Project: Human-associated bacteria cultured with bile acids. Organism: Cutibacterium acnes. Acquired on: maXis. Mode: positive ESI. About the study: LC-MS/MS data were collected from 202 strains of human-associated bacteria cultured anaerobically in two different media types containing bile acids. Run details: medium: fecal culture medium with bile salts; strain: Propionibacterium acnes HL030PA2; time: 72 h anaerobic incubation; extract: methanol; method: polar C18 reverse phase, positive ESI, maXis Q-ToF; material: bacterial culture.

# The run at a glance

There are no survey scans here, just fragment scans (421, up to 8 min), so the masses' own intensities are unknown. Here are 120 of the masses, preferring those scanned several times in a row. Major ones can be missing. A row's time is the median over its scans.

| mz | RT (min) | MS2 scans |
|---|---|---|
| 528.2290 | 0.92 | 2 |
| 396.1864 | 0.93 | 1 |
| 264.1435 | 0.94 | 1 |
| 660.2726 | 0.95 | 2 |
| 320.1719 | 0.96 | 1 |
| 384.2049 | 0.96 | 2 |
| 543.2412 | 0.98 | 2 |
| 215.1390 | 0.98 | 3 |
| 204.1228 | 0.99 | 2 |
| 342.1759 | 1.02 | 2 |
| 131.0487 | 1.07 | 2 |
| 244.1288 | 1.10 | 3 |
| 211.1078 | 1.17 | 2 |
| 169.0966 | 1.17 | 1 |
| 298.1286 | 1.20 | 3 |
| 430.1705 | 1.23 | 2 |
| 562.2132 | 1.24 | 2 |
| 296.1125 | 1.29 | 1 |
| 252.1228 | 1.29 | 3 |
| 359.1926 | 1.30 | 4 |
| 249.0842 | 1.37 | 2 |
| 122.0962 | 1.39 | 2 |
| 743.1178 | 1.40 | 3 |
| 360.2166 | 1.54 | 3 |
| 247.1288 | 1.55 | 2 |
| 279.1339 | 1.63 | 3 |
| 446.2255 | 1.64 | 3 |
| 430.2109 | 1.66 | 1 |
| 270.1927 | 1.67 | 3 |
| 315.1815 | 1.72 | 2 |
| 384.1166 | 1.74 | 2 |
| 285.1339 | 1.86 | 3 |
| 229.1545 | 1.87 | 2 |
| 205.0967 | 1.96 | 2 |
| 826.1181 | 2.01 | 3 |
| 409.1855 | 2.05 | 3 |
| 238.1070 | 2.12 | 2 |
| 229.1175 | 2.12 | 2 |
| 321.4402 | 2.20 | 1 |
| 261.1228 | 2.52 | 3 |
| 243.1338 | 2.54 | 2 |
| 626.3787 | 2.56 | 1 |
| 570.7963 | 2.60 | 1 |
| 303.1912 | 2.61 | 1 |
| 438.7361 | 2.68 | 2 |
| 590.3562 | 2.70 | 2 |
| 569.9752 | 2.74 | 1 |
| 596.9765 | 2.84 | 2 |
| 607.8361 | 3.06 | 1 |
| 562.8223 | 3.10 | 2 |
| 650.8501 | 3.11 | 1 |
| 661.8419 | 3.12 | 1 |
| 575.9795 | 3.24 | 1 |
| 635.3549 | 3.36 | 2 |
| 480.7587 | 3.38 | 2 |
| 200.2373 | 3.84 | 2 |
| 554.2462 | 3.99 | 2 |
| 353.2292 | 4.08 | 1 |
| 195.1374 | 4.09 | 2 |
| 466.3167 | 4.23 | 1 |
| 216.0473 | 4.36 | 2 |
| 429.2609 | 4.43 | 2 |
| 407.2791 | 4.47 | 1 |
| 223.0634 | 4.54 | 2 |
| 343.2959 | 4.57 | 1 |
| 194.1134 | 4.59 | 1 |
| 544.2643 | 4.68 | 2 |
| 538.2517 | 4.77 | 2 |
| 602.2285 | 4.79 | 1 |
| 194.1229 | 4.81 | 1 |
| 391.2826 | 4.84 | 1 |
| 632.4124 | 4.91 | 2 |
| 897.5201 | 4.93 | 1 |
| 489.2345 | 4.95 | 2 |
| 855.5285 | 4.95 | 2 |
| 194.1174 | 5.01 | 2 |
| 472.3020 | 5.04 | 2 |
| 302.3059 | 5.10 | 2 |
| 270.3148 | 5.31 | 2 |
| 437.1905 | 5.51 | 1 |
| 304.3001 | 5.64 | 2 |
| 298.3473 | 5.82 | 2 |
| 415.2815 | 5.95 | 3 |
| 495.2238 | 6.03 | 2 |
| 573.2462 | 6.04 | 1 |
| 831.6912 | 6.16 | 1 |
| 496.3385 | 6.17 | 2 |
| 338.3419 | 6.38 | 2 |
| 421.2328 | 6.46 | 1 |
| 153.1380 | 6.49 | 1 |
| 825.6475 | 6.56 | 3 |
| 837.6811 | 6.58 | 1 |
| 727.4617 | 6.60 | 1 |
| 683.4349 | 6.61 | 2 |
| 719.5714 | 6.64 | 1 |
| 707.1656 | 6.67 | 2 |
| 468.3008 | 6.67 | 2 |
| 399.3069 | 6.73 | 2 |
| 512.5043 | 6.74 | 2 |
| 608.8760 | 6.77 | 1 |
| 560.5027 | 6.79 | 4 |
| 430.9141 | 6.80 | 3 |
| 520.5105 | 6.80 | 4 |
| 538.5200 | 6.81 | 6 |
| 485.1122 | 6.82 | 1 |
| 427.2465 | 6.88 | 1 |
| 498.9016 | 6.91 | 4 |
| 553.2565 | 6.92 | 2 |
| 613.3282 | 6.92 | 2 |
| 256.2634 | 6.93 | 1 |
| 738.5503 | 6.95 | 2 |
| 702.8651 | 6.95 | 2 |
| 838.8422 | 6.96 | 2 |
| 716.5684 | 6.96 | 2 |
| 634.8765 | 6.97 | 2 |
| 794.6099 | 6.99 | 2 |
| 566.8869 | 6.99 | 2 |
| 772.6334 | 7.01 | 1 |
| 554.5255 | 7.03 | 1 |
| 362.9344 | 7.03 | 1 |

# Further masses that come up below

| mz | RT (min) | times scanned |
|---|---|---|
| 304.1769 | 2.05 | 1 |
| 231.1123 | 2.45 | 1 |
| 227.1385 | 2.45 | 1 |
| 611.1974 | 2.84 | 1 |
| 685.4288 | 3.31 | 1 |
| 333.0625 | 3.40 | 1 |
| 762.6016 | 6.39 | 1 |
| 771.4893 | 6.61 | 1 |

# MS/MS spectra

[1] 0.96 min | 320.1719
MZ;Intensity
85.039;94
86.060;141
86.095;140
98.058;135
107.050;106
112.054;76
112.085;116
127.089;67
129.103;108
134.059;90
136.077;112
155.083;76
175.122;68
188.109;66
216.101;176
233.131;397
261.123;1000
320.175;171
[M+H]+ of C15H21N5O3; a weak lead is N=C(N)NCCCC1NC(=O)C(Cc2ccc(O)cc2)NC1=O or something close to it. Confidence 0.67.
Peak formulas, by exact mass:
  m/z 261.123 C14H17N2O3+
  m/z 216.101 C13H14NO2+
  m/z 175.122 C11H15N2+
  m/z 134.059 C8H8NO+
  m/z 107.050 C7H7O+
  m/z 86.095 C5H12N+
  m/z 86.060 C4H8NO+
  m/z 85.039 C3H5N2O+

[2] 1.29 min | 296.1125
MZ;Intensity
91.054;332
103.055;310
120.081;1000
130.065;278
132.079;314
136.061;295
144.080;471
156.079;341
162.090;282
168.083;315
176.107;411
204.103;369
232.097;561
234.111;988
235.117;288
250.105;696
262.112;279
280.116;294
[M+H]+ of C14H17NO6; a weak lead is 2-[[(1R)-1-carboxy-2-phenylethyl]amino]pentanedioic acid, O=C(O)CCC(NC(Cc1ccccc1)C(=O)O)C(=O)O or something close to it. Confidence 0.50. Class: Carboxylic acids and derivatives.
Peak formulas, by exact mass:
  m/z 250.105 C13H16NO4+
  m/z 234.111 C13H16NO3+
  m/z 232.097 C13H14NO3+
  m/z 176.107 C11H14NO+
  m/z 162.090 C10H12NO+
  m/z 144.080 C10H10N+
  m/z 136.061 C4H10NO4+
  m/z 130.065 C9H8N+
  m/z 120.081 C8H10N+
  m/z 91.054 C7H7+
Chance of each structure for C14H17NO6 [M+H]+:
  2-[[(1R)-1-carboxy-2-phenylethyl]amino]pentanedioic acid, O=C(O)CCC(NC(Cc1ccccc1)C(=O)O)C(=O)O (0.20)
  none of these (0.80)

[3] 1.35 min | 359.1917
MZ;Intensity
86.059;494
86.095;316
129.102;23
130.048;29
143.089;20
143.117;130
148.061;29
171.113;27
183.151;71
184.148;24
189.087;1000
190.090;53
C15H27N4O6+; most likely C15H26N4O6 as [M+H]+. No structure assigned. Confidence 0.97. Class: Carboxylic acids and derivatives.
Peak formulas, by exact mass:
  m/z 189.087 C7H13N2O4+
  m/z 143.117 C7H15N2O+
  m/z 86.059 C4H8NO+
Chance of each structure for C15H26N4O6 [M+H]+:
  CC(C)CC(NC(=O)CN)C(=O)N1CC(O)CC1C(=O)NCC(=O)O (in silico) (0.10)
  CCC(C)C(NC(=O)CN)C(=O)N1CC(O)CC1C(=O)NCC(=O)O (in silico) (0.04)
  none of these (0.86)

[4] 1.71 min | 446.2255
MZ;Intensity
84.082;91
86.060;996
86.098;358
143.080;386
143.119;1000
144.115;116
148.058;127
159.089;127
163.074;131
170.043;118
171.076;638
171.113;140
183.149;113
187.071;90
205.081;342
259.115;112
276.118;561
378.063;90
C18H32N5O8+; most likely C18H31N5O8 as [M+H]+. No structure assigned. This scan alone may not settle the call. Confidence 0.86.
Peak formulas, by exact mass:
  m/z 276.118 C10H18N3O6+
  m/z 259.115 C10H17N3O5+•
  m/z 205.081 C7H13N2O5+
  m/z 187.071 C7H11N2O4+
  m/z 183.149 C10H19N2O+
  m/z 171.113 C8H15N2O2+
  m/z 171.076 C7H11N2O3+
  m/z 170.043 C7H8NO4+
  m/z 163.074 C10H11O2+
  m/z 86.060 C4H8NO+

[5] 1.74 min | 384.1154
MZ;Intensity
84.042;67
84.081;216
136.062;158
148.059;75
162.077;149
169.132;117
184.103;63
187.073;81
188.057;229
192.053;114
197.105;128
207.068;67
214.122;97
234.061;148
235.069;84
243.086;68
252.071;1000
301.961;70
C14H17N5O8, seen as [M+H]+; assigned to S-N6-succinyladenosine, O=C(O)CC(Nc1ncnc2c1ncn2C1OC(CO)C(O)C1O)C(=O)O. Confidence 0.93.
Peak formulas, by exact mass:
  m/z 252.071 C9H10N5O4+ (*n1cnc2c(NC(CC(=O)O)C(=O)O)ncnc21)
  m/z 192.053 C9H8N2O3+•
  m/z 188.057 C8H6N5O+
  m/z 162.077 C7H8N5+
  m/z 148.059 C5H10NO4+
  m/z 136.062 C5H6N5+ protonated adenine
  m/z 84.081 C5H10N+
Chance of each structure for C14H17N5O8 [M+H]+:
  S-N6-succinyladenosine, O=C(O)CC(Nc1ncnc2c1ncn2C1OC(CO)C(O)C1O)C(=O)O (0.93)
  none of these (0.07)

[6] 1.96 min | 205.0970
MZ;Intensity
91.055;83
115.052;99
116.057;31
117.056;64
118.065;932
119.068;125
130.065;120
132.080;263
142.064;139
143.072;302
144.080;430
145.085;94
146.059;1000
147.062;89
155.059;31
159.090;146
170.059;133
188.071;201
Level 2: Tryptophan | C11H12N2O2 | [M+H]+ | NC(Cc1c[nH]c2ccccc12)C(=O)O.
Peak formulas, by exact mass:
  m/z 188.071 C11H10NO2+
  m/z 170.059 C11H8NO+
  m/z 146.059 C9H8NO+
  m/z 144.080 C10H10N+
  m/z 143.072 C10H9N+•
  m/z 142.064 C10H8N+
  m/z 132.080 C9H10N+ (*Cc1c[nH]c2ccccc12)
  m/z 130.065 C9H8N+ indolylmethyl (quinolinium)
  m/z 118.065 C8H8N+ (*c1c[nH]c2ccccc12)
  m/z 91.055 C7H7+

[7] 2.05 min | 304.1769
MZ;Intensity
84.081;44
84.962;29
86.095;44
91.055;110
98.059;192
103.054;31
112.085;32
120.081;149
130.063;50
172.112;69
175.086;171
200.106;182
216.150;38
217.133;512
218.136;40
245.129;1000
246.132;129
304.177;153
Likely N=C(N)NCCCC1NC(=O)C(Cc2ccccc2)NC1=O or a close isomer (C15H21N5O2, [M+H]+). Confidence 0.73.
Peak formulas, by exact mass:
  m/z 304.177 precursor
  m/z 245.129 C14H17N2O2+
  m/z 217.133 C13H17N2O+
  m/z 200.106 C13H14NO+
  m/z 175.086 C10H11N2O+
  m/z 172.112 C12H14N+
  m/z 120.081 C8H10N+
  m/z 98.059 C5H8NO+
  m/z 84.081 C5H10N+

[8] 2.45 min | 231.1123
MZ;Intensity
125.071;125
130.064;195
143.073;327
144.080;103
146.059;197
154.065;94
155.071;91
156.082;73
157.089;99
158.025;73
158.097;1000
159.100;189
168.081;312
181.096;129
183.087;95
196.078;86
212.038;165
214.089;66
Likely Tetrahydroharman-3-carboxylic acid, CC1NC(C(=O)O)Cc2c1[nH]c1ccccc21 (C13H14N2O2, [M+H]+). Confidence 0.70.
Peak formulas, by exact mass:
  m/z 181.096 C9H13N2O2+
  m/z 158.097 C11H12N+
  m/z 154.065 C11H8N+
  m/z 146.059 C9H8NO+
  m/z 144.080 C10H10N+
  m/z 143.073 C10H9N+•
  m/z 130.064 C9H8N+ indolylmethyl (quinolinium)
  m/z 125.071 C6H9N2O+
Chance of each structure for C13H14N2O2 [M+H]+:
  Tetrahydroharman-3-carboxylic acid, CC1NC(C(=O)O)Cc2c1[nH]c1ccccc21 (0.70)
  CC1c2c([nH]c3ccccc23)CNC1C(=O)O (0.04)
  none of these (0.26)

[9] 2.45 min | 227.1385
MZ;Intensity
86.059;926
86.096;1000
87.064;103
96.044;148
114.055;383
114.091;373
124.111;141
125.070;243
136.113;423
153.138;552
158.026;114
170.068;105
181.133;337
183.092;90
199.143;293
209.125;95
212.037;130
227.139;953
Level 3: C11H18N2O3 | [M+H]+ | cyclo(L-Leu-L-4-Hyp) or isomer | CC(C)CC1NC(=O)C2CC(O)CN2C1=O.
Peak formulas, by exact mass:
  m/z 227.139 precursor
  m/z 199.143 C10H19N2O2+
  m/z 181.133 C10H17N2O+
  m/z 153.138 C9H17N2+
  m/z 114.091 C6H12NO+
  m/z 114.055 C5H8NO2+
  m/z 86.096 C5H12N+
  m/z 86.059 C4H8NO+

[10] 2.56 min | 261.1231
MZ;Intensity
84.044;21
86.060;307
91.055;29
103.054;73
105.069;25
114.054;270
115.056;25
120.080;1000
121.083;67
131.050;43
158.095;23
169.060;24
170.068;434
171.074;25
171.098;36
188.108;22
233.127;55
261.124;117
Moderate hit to cyclo(Phe-4-Hyp), O=C1NC(Cc2ccccc2)C(=O)N2CC(O)CC12; C14H16N2O3 as [M+H]+. The formula is firmer than the structure.
Peak formulas, by exact mass:
  m/z 261.124 precursor
  m/z 233.127 C13H17N2O2+
  m/z 170.068 C7H10N2O3+•
  m/z 131.050 C9H7O+
  m/z 120.080 C8H10N+
  m/z 114.054 C5H8NO2+
  m/z 103.054 C8H7+

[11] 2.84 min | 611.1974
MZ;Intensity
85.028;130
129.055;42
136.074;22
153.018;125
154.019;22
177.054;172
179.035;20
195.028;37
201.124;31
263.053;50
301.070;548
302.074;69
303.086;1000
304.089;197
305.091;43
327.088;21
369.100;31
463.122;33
Level 3: C28H34O15 | [M+H]+ | Hesperidin or isomer | COc1ccc(C2CC(=O)c3c(O)cc(OC4OC(COC5OC(C)C(O)C(O)C5O)C(O)C(O)C4O)cc3O2)cc1O Alternative with the same formula: Neohesperidin (COc1ccc(C2CC(=O)c3c(O)cc(OC4OC(CO)C(O)C(O)C4OC4OC(C)C(O)C(O)C4O)cc3O2)cc1O).
Peak formulas, by exact mass:
  m/z 303.086 C16H15O6+
  m/z 301.070 C16H13O6+
  m/z 263.053 C13H11O6+
  m/z 195.028 C9H7O5+
  m/z 177.054 C10H9O3+
  m/z 153.018 C7H5O4+
  m/z 129.055 C6H9O3+
  m/z 85.028 C4H5O2+

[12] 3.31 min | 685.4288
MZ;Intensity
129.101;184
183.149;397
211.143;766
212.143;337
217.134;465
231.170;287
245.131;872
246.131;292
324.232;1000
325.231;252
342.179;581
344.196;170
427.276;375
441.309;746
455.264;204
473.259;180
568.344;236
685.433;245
[M+H]+ of C36H56N6O7; a weak lead is CCC(C)C(NC(=O)C(NC(=O)C1CCCN1C(=O)C(Cc1ccccc1)NC(=O)C1CCCN1)C(C)CC)C(=O)NC(C(=O)O)C(C)C or something close to it. Confidence 0.51.
Peak formulas, by exact mass:
  m/z 685.433 precursor
  m/z 473.259 C24H35N5O5+•
  m/z 455.264 C25H35N4O4+
  m/z 441.309 C27H41N2O3+
  m/z 427.276 C20H37N5O5+•
  m/z 344.196 C19H26N3O3+
  m/z 324.232 C22H30NO+
  m/z 245.131 C19H17+
  m/z 231.170 C11H23N2O3+
  m/z 217.134 C13H17N2O+
  m/z 212.143 C15H18N+
  m/z 211.143 C11H19N2O2+
  m/z 183.149 C10H19N2O+
Chance of each structure for C36H56N6O7 [M+H]+:
  CCC(C)C(NC(=O)C(NC(=O)C1CCCN1C(=O)C(Cc1ccccc1)NC(=O)C1CCCN1)C(C)CC)C(=O)NC(C(=O)O)C(C)C (0.15)
  none of these (0.85)

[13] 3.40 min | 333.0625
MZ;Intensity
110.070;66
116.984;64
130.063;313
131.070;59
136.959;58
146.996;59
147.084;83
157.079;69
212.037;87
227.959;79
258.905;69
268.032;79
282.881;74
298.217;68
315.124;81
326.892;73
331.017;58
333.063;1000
Tentatively Sulfadimethoxine, COc1cc(NS(=O)(=O)c2ccc(N)cc2)nc(OC)n1 (C12H14N4O4S, [M+Na]+). Another ion of the same compound would help confirm this. Confidence 0.50.
Peak formulas, by exact mass:
  m/z 333.063 precursor
  m/z 212.037 C9H10NO3S+
  m/z 131.070 C6H11O3+
  m/z 130.063 C7H9NNa+
  m/z 110.070 C5H8N3+

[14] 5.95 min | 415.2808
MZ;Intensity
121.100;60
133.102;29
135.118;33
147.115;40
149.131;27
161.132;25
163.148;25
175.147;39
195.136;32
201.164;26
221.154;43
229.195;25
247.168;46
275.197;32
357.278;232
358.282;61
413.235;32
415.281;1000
Neutral formula C24H40O4 ([M+Na]+); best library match ChenoDeoxyCholic acid, SMILES CC(CCC(=O)O)C1CCC2C3C(O)CC4CC(O)CCC4(C)C3CCC12C. Could also be CC(CCC(=O)O)C1CCC2C3CCC4C(O)C(O)CCC4(C)C3CCC12C.
Peak formulas, by exact mass:
  m/z 415.281 precursor
  m/z 357.278 C24H37O2+
  m/z 275.197 C16H28NaO2+
  m/z 247.168 C16H23O2+
  m/z 229.195 C17H25+
  m/z 221.154 C14H21O2+
  m/z 201.164 C15H21+
  m/z 175.147 C13H19+
  m/z 163.148 C12H19+
  m/z 161.132 C12H17+
  m/z 133.102 C10H13+
  m/z 121.100 C9H13+

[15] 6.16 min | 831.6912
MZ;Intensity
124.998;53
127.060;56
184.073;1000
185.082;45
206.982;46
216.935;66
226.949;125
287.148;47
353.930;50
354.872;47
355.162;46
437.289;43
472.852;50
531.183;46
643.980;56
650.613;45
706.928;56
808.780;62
Likely the lipid SM 42:1;O3 (C47H95N2O7P, [M+H]+). This scan alone may not settle the call. Confidence 0.77.
Peak formulas, by exact mass:
  m/z 184.073 C5H15NO4P+
  m/z 124.998 C4HN2O3+

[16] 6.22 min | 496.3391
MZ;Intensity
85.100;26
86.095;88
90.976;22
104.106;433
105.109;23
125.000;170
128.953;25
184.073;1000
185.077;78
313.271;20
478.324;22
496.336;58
Lipid: LPC 16:0 (C24H50NO7P, [M+H]+). The spectrum gives chain length, not branching or attachment site.
Peak formulas, by exact mass:
  m/z 496.336 precursor
  m/z 184.073 C5H15NO4P+
  m/z 125.000 C2H6O4P+
  m/z 104.106 C5H14NO+
  m/z 86.095 C5H12N+

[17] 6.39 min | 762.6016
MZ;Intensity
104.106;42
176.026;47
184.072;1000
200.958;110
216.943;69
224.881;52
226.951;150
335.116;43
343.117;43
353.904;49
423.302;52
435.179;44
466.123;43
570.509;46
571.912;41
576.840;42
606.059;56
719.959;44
phosphatidylcholine; PC 34:0; C42H84NO8P; [M+H]+.
Peak formulas, by exact mass:
  m/z 570.509 C34H68NO5+
  m/z 184.072 C5H15NO4P+
  m/z 104.106 C5H14NO+

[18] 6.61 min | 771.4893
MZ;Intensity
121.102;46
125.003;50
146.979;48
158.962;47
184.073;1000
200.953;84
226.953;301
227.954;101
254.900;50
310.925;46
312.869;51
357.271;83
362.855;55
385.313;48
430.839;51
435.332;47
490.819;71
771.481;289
Likely the lipid PS 34:5 (C40H68NO10P, [M+NH4]+). This scan alone may not settle the call. Confidence 0.71.
Peak formulas, by exact mass:
  m/z 771.481 precursor
  m/z 184.073 C5H15NO4P+

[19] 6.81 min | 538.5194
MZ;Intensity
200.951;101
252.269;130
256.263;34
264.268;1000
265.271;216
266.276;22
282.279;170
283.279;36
Lipid: Cer 18:1;O2/16:0 (C34H67NO3, [M+H]+). Double-bond positions are not determined.
Peak formulas, by exact mass:
  m/z 282.279 C18H36NO+
  m/z 264.268 C18H34N+
  m/z 252.269 C17H34N+

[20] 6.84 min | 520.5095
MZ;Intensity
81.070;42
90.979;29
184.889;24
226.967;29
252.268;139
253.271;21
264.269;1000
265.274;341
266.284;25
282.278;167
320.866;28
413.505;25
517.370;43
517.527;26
Comes out with scan 19, and the two masses fit one molecule, C34H67NO3, as [M+H]+ there and [M+H-H2O]+ here. Lipid: Cer 18:1;O2/16:0 (C34H67NO3, [M+H-H2O]+).
Peak formulas, by exact mass:
  m/z 282.278 C18H36NO+
  m/z 252.268 C17H34N+
  m/z 81.070 C6H9+

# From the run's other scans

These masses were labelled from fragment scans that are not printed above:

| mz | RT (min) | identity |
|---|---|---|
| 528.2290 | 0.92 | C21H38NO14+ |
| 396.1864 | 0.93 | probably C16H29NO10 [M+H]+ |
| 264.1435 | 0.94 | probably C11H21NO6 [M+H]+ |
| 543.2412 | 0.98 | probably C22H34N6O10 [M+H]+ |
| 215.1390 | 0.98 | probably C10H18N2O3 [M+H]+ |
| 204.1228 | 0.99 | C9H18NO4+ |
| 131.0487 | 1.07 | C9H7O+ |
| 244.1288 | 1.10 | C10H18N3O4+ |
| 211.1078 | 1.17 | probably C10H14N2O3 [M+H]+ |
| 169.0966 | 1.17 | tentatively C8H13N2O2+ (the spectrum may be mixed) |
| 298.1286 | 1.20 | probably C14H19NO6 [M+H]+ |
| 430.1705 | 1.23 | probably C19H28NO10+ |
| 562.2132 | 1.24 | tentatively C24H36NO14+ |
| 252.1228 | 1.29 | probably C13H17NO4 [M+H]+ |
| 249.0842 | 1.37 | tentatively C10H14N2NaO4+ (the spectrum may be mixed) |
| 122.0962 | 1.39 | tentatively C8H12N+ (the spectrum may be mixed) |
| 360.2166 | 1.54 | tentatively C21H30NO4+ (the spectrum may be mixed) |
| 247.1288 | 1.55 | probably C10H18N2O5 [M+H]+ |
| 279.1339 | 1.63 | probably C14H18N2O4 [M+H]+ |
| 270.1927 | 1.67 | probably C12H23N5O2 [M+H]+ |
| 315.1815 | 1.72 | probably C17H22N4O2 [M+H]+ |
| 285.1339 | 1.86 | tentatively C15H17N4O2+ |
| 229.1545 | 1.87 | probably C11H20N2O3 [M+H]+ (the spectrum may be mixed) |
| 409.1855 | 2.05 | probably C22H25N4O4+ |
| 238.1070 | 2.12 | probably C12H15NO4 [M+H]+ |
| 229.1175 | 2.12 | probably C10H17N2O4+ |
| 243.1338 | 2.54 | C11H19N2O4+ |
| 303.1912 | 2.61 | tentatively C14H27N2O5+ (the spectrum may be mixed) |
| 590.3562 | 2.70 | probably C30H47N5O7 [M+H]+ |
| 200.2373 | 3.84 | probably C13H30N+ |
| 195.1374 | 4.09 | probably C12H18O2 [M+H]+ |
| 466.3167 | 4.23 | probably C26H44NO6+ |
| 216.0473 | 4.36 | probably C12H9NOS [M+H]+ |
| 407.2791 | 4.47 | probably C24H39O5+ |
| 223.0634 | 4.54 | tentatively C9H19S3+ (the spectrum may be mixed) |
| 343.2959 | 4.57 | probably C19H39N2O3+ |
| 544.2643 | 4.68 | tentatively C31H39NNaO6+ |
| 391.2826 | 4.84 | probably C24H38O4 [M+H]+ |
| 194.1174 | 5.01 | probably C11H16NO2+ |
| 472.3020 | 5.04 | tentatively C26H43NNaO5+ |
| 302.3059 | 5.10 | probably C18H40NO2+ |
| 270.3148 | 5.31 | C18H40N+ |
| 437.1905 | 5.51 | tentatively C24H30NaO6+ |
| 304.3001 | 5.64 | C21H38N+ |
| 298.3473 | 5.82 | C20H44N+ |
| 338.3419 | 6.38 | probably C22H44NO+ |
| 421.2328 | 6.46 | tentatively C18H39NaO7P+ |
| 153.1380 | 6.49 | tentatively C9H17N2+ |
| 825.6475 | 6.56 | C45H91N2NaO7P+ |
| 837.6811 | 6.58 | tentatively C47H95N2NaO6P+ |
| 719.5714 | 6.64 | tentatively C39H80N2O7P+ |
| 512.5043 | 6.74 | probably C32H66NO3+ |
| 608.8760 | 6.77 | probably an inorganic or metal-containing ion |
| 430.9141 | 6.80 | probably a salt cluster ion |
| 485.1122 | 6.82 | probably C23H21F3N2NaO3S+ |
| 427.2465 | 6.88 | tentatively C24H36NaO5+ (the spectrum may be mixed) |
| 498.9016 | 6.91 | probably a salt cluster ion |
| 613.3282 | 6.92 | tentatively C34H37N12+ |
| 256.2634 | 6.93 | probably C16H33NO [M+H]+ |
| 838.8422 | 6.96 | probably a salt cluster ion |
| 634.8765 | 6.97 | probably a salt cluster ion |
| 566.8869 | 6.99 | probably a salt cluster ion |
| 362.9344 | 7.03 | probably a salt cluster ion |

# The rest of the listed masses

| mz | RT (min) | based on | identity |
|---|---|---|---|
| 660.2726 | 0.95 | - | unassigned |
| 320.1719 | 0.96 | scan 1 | tentatively N=C(N)NCCCC1NC(=O)C(Cc2ccc(O)cc2)NC1=O or an isomer, C15H21N5O3 [M+H]+ |
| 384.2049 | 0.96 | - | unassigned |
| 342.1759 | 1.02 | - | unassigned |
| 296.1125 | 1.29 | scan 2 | tentatively 2-[[(1R)-1-carboxy-2-phenylethyl]amino]pentanedioic acid or an isomer, C14H17NO6 [M+H]+ |
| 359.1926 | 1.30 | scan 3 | probably C15H26N4O6 [M+H]+ |
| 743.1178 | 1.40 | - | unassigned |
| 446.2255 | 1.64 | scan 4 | probably C18H31N5O8 [M+H]+ |
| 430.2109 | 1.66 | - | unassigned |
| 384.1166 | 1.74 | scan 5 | S-N6-succinyladenosine, C14H17N5O8 [M+H]+ |
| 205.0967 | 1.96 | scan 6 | putatively Tryptophan, C11H12N2O2 [M+H]+ |
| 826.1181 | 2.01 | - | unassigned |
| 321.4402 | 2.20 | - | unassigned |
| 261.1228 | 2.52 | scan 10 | tentatively cyclo(Phe-4-Hyp) or an isomer, C14H16N2O3 [M+H]+ |
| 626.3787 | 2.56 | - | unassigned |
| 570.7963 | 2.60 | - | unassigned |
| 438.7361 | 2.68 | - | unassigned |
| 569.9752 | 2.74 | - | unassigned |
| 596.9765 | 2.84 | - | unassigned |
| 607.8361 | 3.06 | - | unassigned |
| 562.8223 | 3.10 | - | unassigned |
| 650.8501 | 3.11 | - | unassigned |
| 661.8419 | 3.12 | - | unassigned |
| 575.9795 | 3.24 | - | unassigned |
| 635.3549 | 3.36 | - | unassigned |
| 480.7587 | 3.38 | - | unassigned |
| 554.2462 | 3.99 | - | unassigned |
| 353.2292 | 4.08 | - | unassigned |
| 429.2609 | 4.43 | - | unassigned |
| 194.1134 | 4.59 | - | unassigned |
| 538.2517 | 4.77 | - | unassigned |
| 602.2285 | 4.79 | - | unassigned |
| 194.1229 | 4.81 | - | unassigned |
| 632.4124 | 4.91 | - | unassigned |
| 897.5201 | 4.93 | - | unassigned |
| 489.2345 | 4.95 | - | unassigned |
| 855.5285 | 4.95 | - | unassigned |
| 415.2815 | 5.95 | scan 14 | putatively ChenoDeoxyCholic acid or an isomer, C24H40O4 [M+Na]+ |
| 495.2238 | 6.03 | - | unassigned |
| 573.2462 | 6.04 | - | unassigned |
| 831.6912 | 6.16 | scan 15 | likely SM 42:1;O3, C47H95N2O7P [M+H]+ |
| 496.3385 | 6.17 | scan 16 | LPC 16:0, C24H50NO7P [M+H]+ |
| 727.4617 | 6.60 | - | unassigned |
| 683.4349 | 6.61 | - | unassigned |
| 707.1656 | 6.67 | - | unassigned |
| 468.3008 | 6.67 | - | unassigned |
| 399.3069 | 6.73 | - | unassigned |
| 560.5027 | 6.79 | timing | probably [M+Na]+ of the molecule that gives 538.5200 (Cer 18:1;O2/16:0) |
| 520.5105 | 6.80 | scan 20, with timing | probably [M+H-H2O]+ of the molecule that gives 538.5200 (Cer 18:1;O2/16:0) |
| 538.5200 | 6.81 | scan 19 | Cer 18:1;O2/16:0, C34H67NO3 [M+H]+ |
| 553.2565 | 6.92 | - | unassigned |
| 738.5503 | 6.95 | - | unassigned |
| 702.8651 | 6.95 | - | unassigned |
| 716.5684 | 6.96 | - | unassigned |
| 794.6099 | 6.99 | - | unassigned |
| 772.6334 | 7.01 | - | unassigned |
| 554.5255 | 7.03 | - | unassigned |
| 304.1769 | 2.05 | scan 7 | likely N=C(N)NCCCC1NC(=O)C(Cc2ccccc2)NC1=O or an isomer, C15H21N5O2 [M+H]+ |
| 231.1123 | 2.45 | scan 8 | likely Tetrahydroharman-3-carboxylic acid, C13H14N2O2 [M+H]+ |
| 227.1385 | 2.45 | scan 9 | tentatively cyclo(L-Leu-L-4-Hyp) or an isomer, C11H18N2O3 [M+H]+ |
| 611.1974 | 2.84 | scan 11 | tentatively Hesperidin or an isomer, C28H34O15 [M+H]+ |
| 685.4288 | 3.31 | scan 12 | tentatively CCC(C)C(NC(=O)C(NC(=O)C1CCCN1C(=O)C(Cc1ccccc1)NC(=O)C1CCCN1)C(C)CC)C(=O)NC(C(=O)O)C(C)C or an isomer, C36H56N6O7 [M+H]+ |
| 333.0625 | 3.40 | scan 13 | tentatively Sulfadimethoxine, C12H14N4O4S [M+Na]+, often an added standard |
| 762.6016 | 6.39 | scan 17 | PC 34:0, C42H84NO8P [M+H]+ |
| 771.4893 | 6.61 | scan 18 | likely PS 34:5, C40H68NO10P [M+NH4]+ |

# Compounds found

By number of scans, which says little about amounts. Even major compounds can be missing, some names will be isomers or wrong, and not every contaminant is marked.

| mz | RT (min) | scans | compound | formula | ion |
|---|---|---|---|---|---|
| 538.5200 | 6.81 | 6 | Cer 18:1;O2/16:0 | C34H67NO3 | [M+H]+ |
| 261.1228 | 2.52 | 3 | tentatively cyclo(Phe-4-Hyp) or an isomer | C14H16N2O3 | [M+H]+ |
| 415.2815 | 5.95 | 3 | putatively ChenoDeoxyCholic acid or an isomer | C24H40O4 | [M+Na]+ |
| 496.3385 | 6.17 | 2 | LPC 16:0 | C24H50NO7P | [M+H]+ |
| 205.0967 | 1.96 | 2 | putatively Tryptophan | C11H12N2O2 | [M+H]+ |
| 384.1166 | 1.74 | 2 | S-N6-succinyladenosine | C14H17N5O8 | [M+H]+ |
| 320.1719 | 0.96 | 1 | tentatively N=C(N)NCCCC1NC(=O)C(Cc2ccc(O)cc2)NC1=O or an isomer | C15H21N5O3 | [M+H]+ |
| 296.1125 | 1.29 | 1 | tentatively 2-[[(1R)-1-carboxy-2-phenylethyl]amino]pentanedioic acid or an isomer | C14H17NO6 | [M+H]+ |
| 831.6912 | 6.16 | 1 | likely SM 42:1;O3 | C47H95N2O7P | [M+H]+ |
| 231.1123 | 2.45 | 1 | likely Tetrahydroharman-3-carboxylic acid | C13H14N2O2 | [M+H]+ |
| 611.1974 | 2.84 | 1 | tentatively Hesperidin or an isomer | C28H34O15 | [M+H]+ |
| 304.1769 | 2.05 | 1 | likely N=C(N)NCCCC1NC(=O)C(Cc2ccccc2)NC1=O or an isomer | C15H21N5O2 | [M+H]+ |
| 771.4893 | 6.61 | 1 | likely PS 34:5 | C40H68NO10P | [M+NH4]+ |
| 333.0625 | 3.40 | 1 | tentatively Sulfadimethoxine, often an added standard | C12H14N4O4S | [M+Na]+ |
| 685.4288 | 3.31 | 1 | tentatively CCC(C)C(NC(=O)C(NC(=O)C1CCCN1C(=O)C(Cc1ccccc1)NC(=O)C1CCCN1)C(C)CC)C(=O)NC(C(=O)O)C(C)C or an isomer | C36H56N6O7 | [M+H]+ |
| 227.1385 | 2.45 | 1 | tentatively cyclo(L-Leu-L-4-Hyp) or an isomer | C11H18N2O3 | [M+H]+ |
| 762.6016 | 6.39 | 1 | PC 34:0 | C42H84NO8P | [M+H]+ |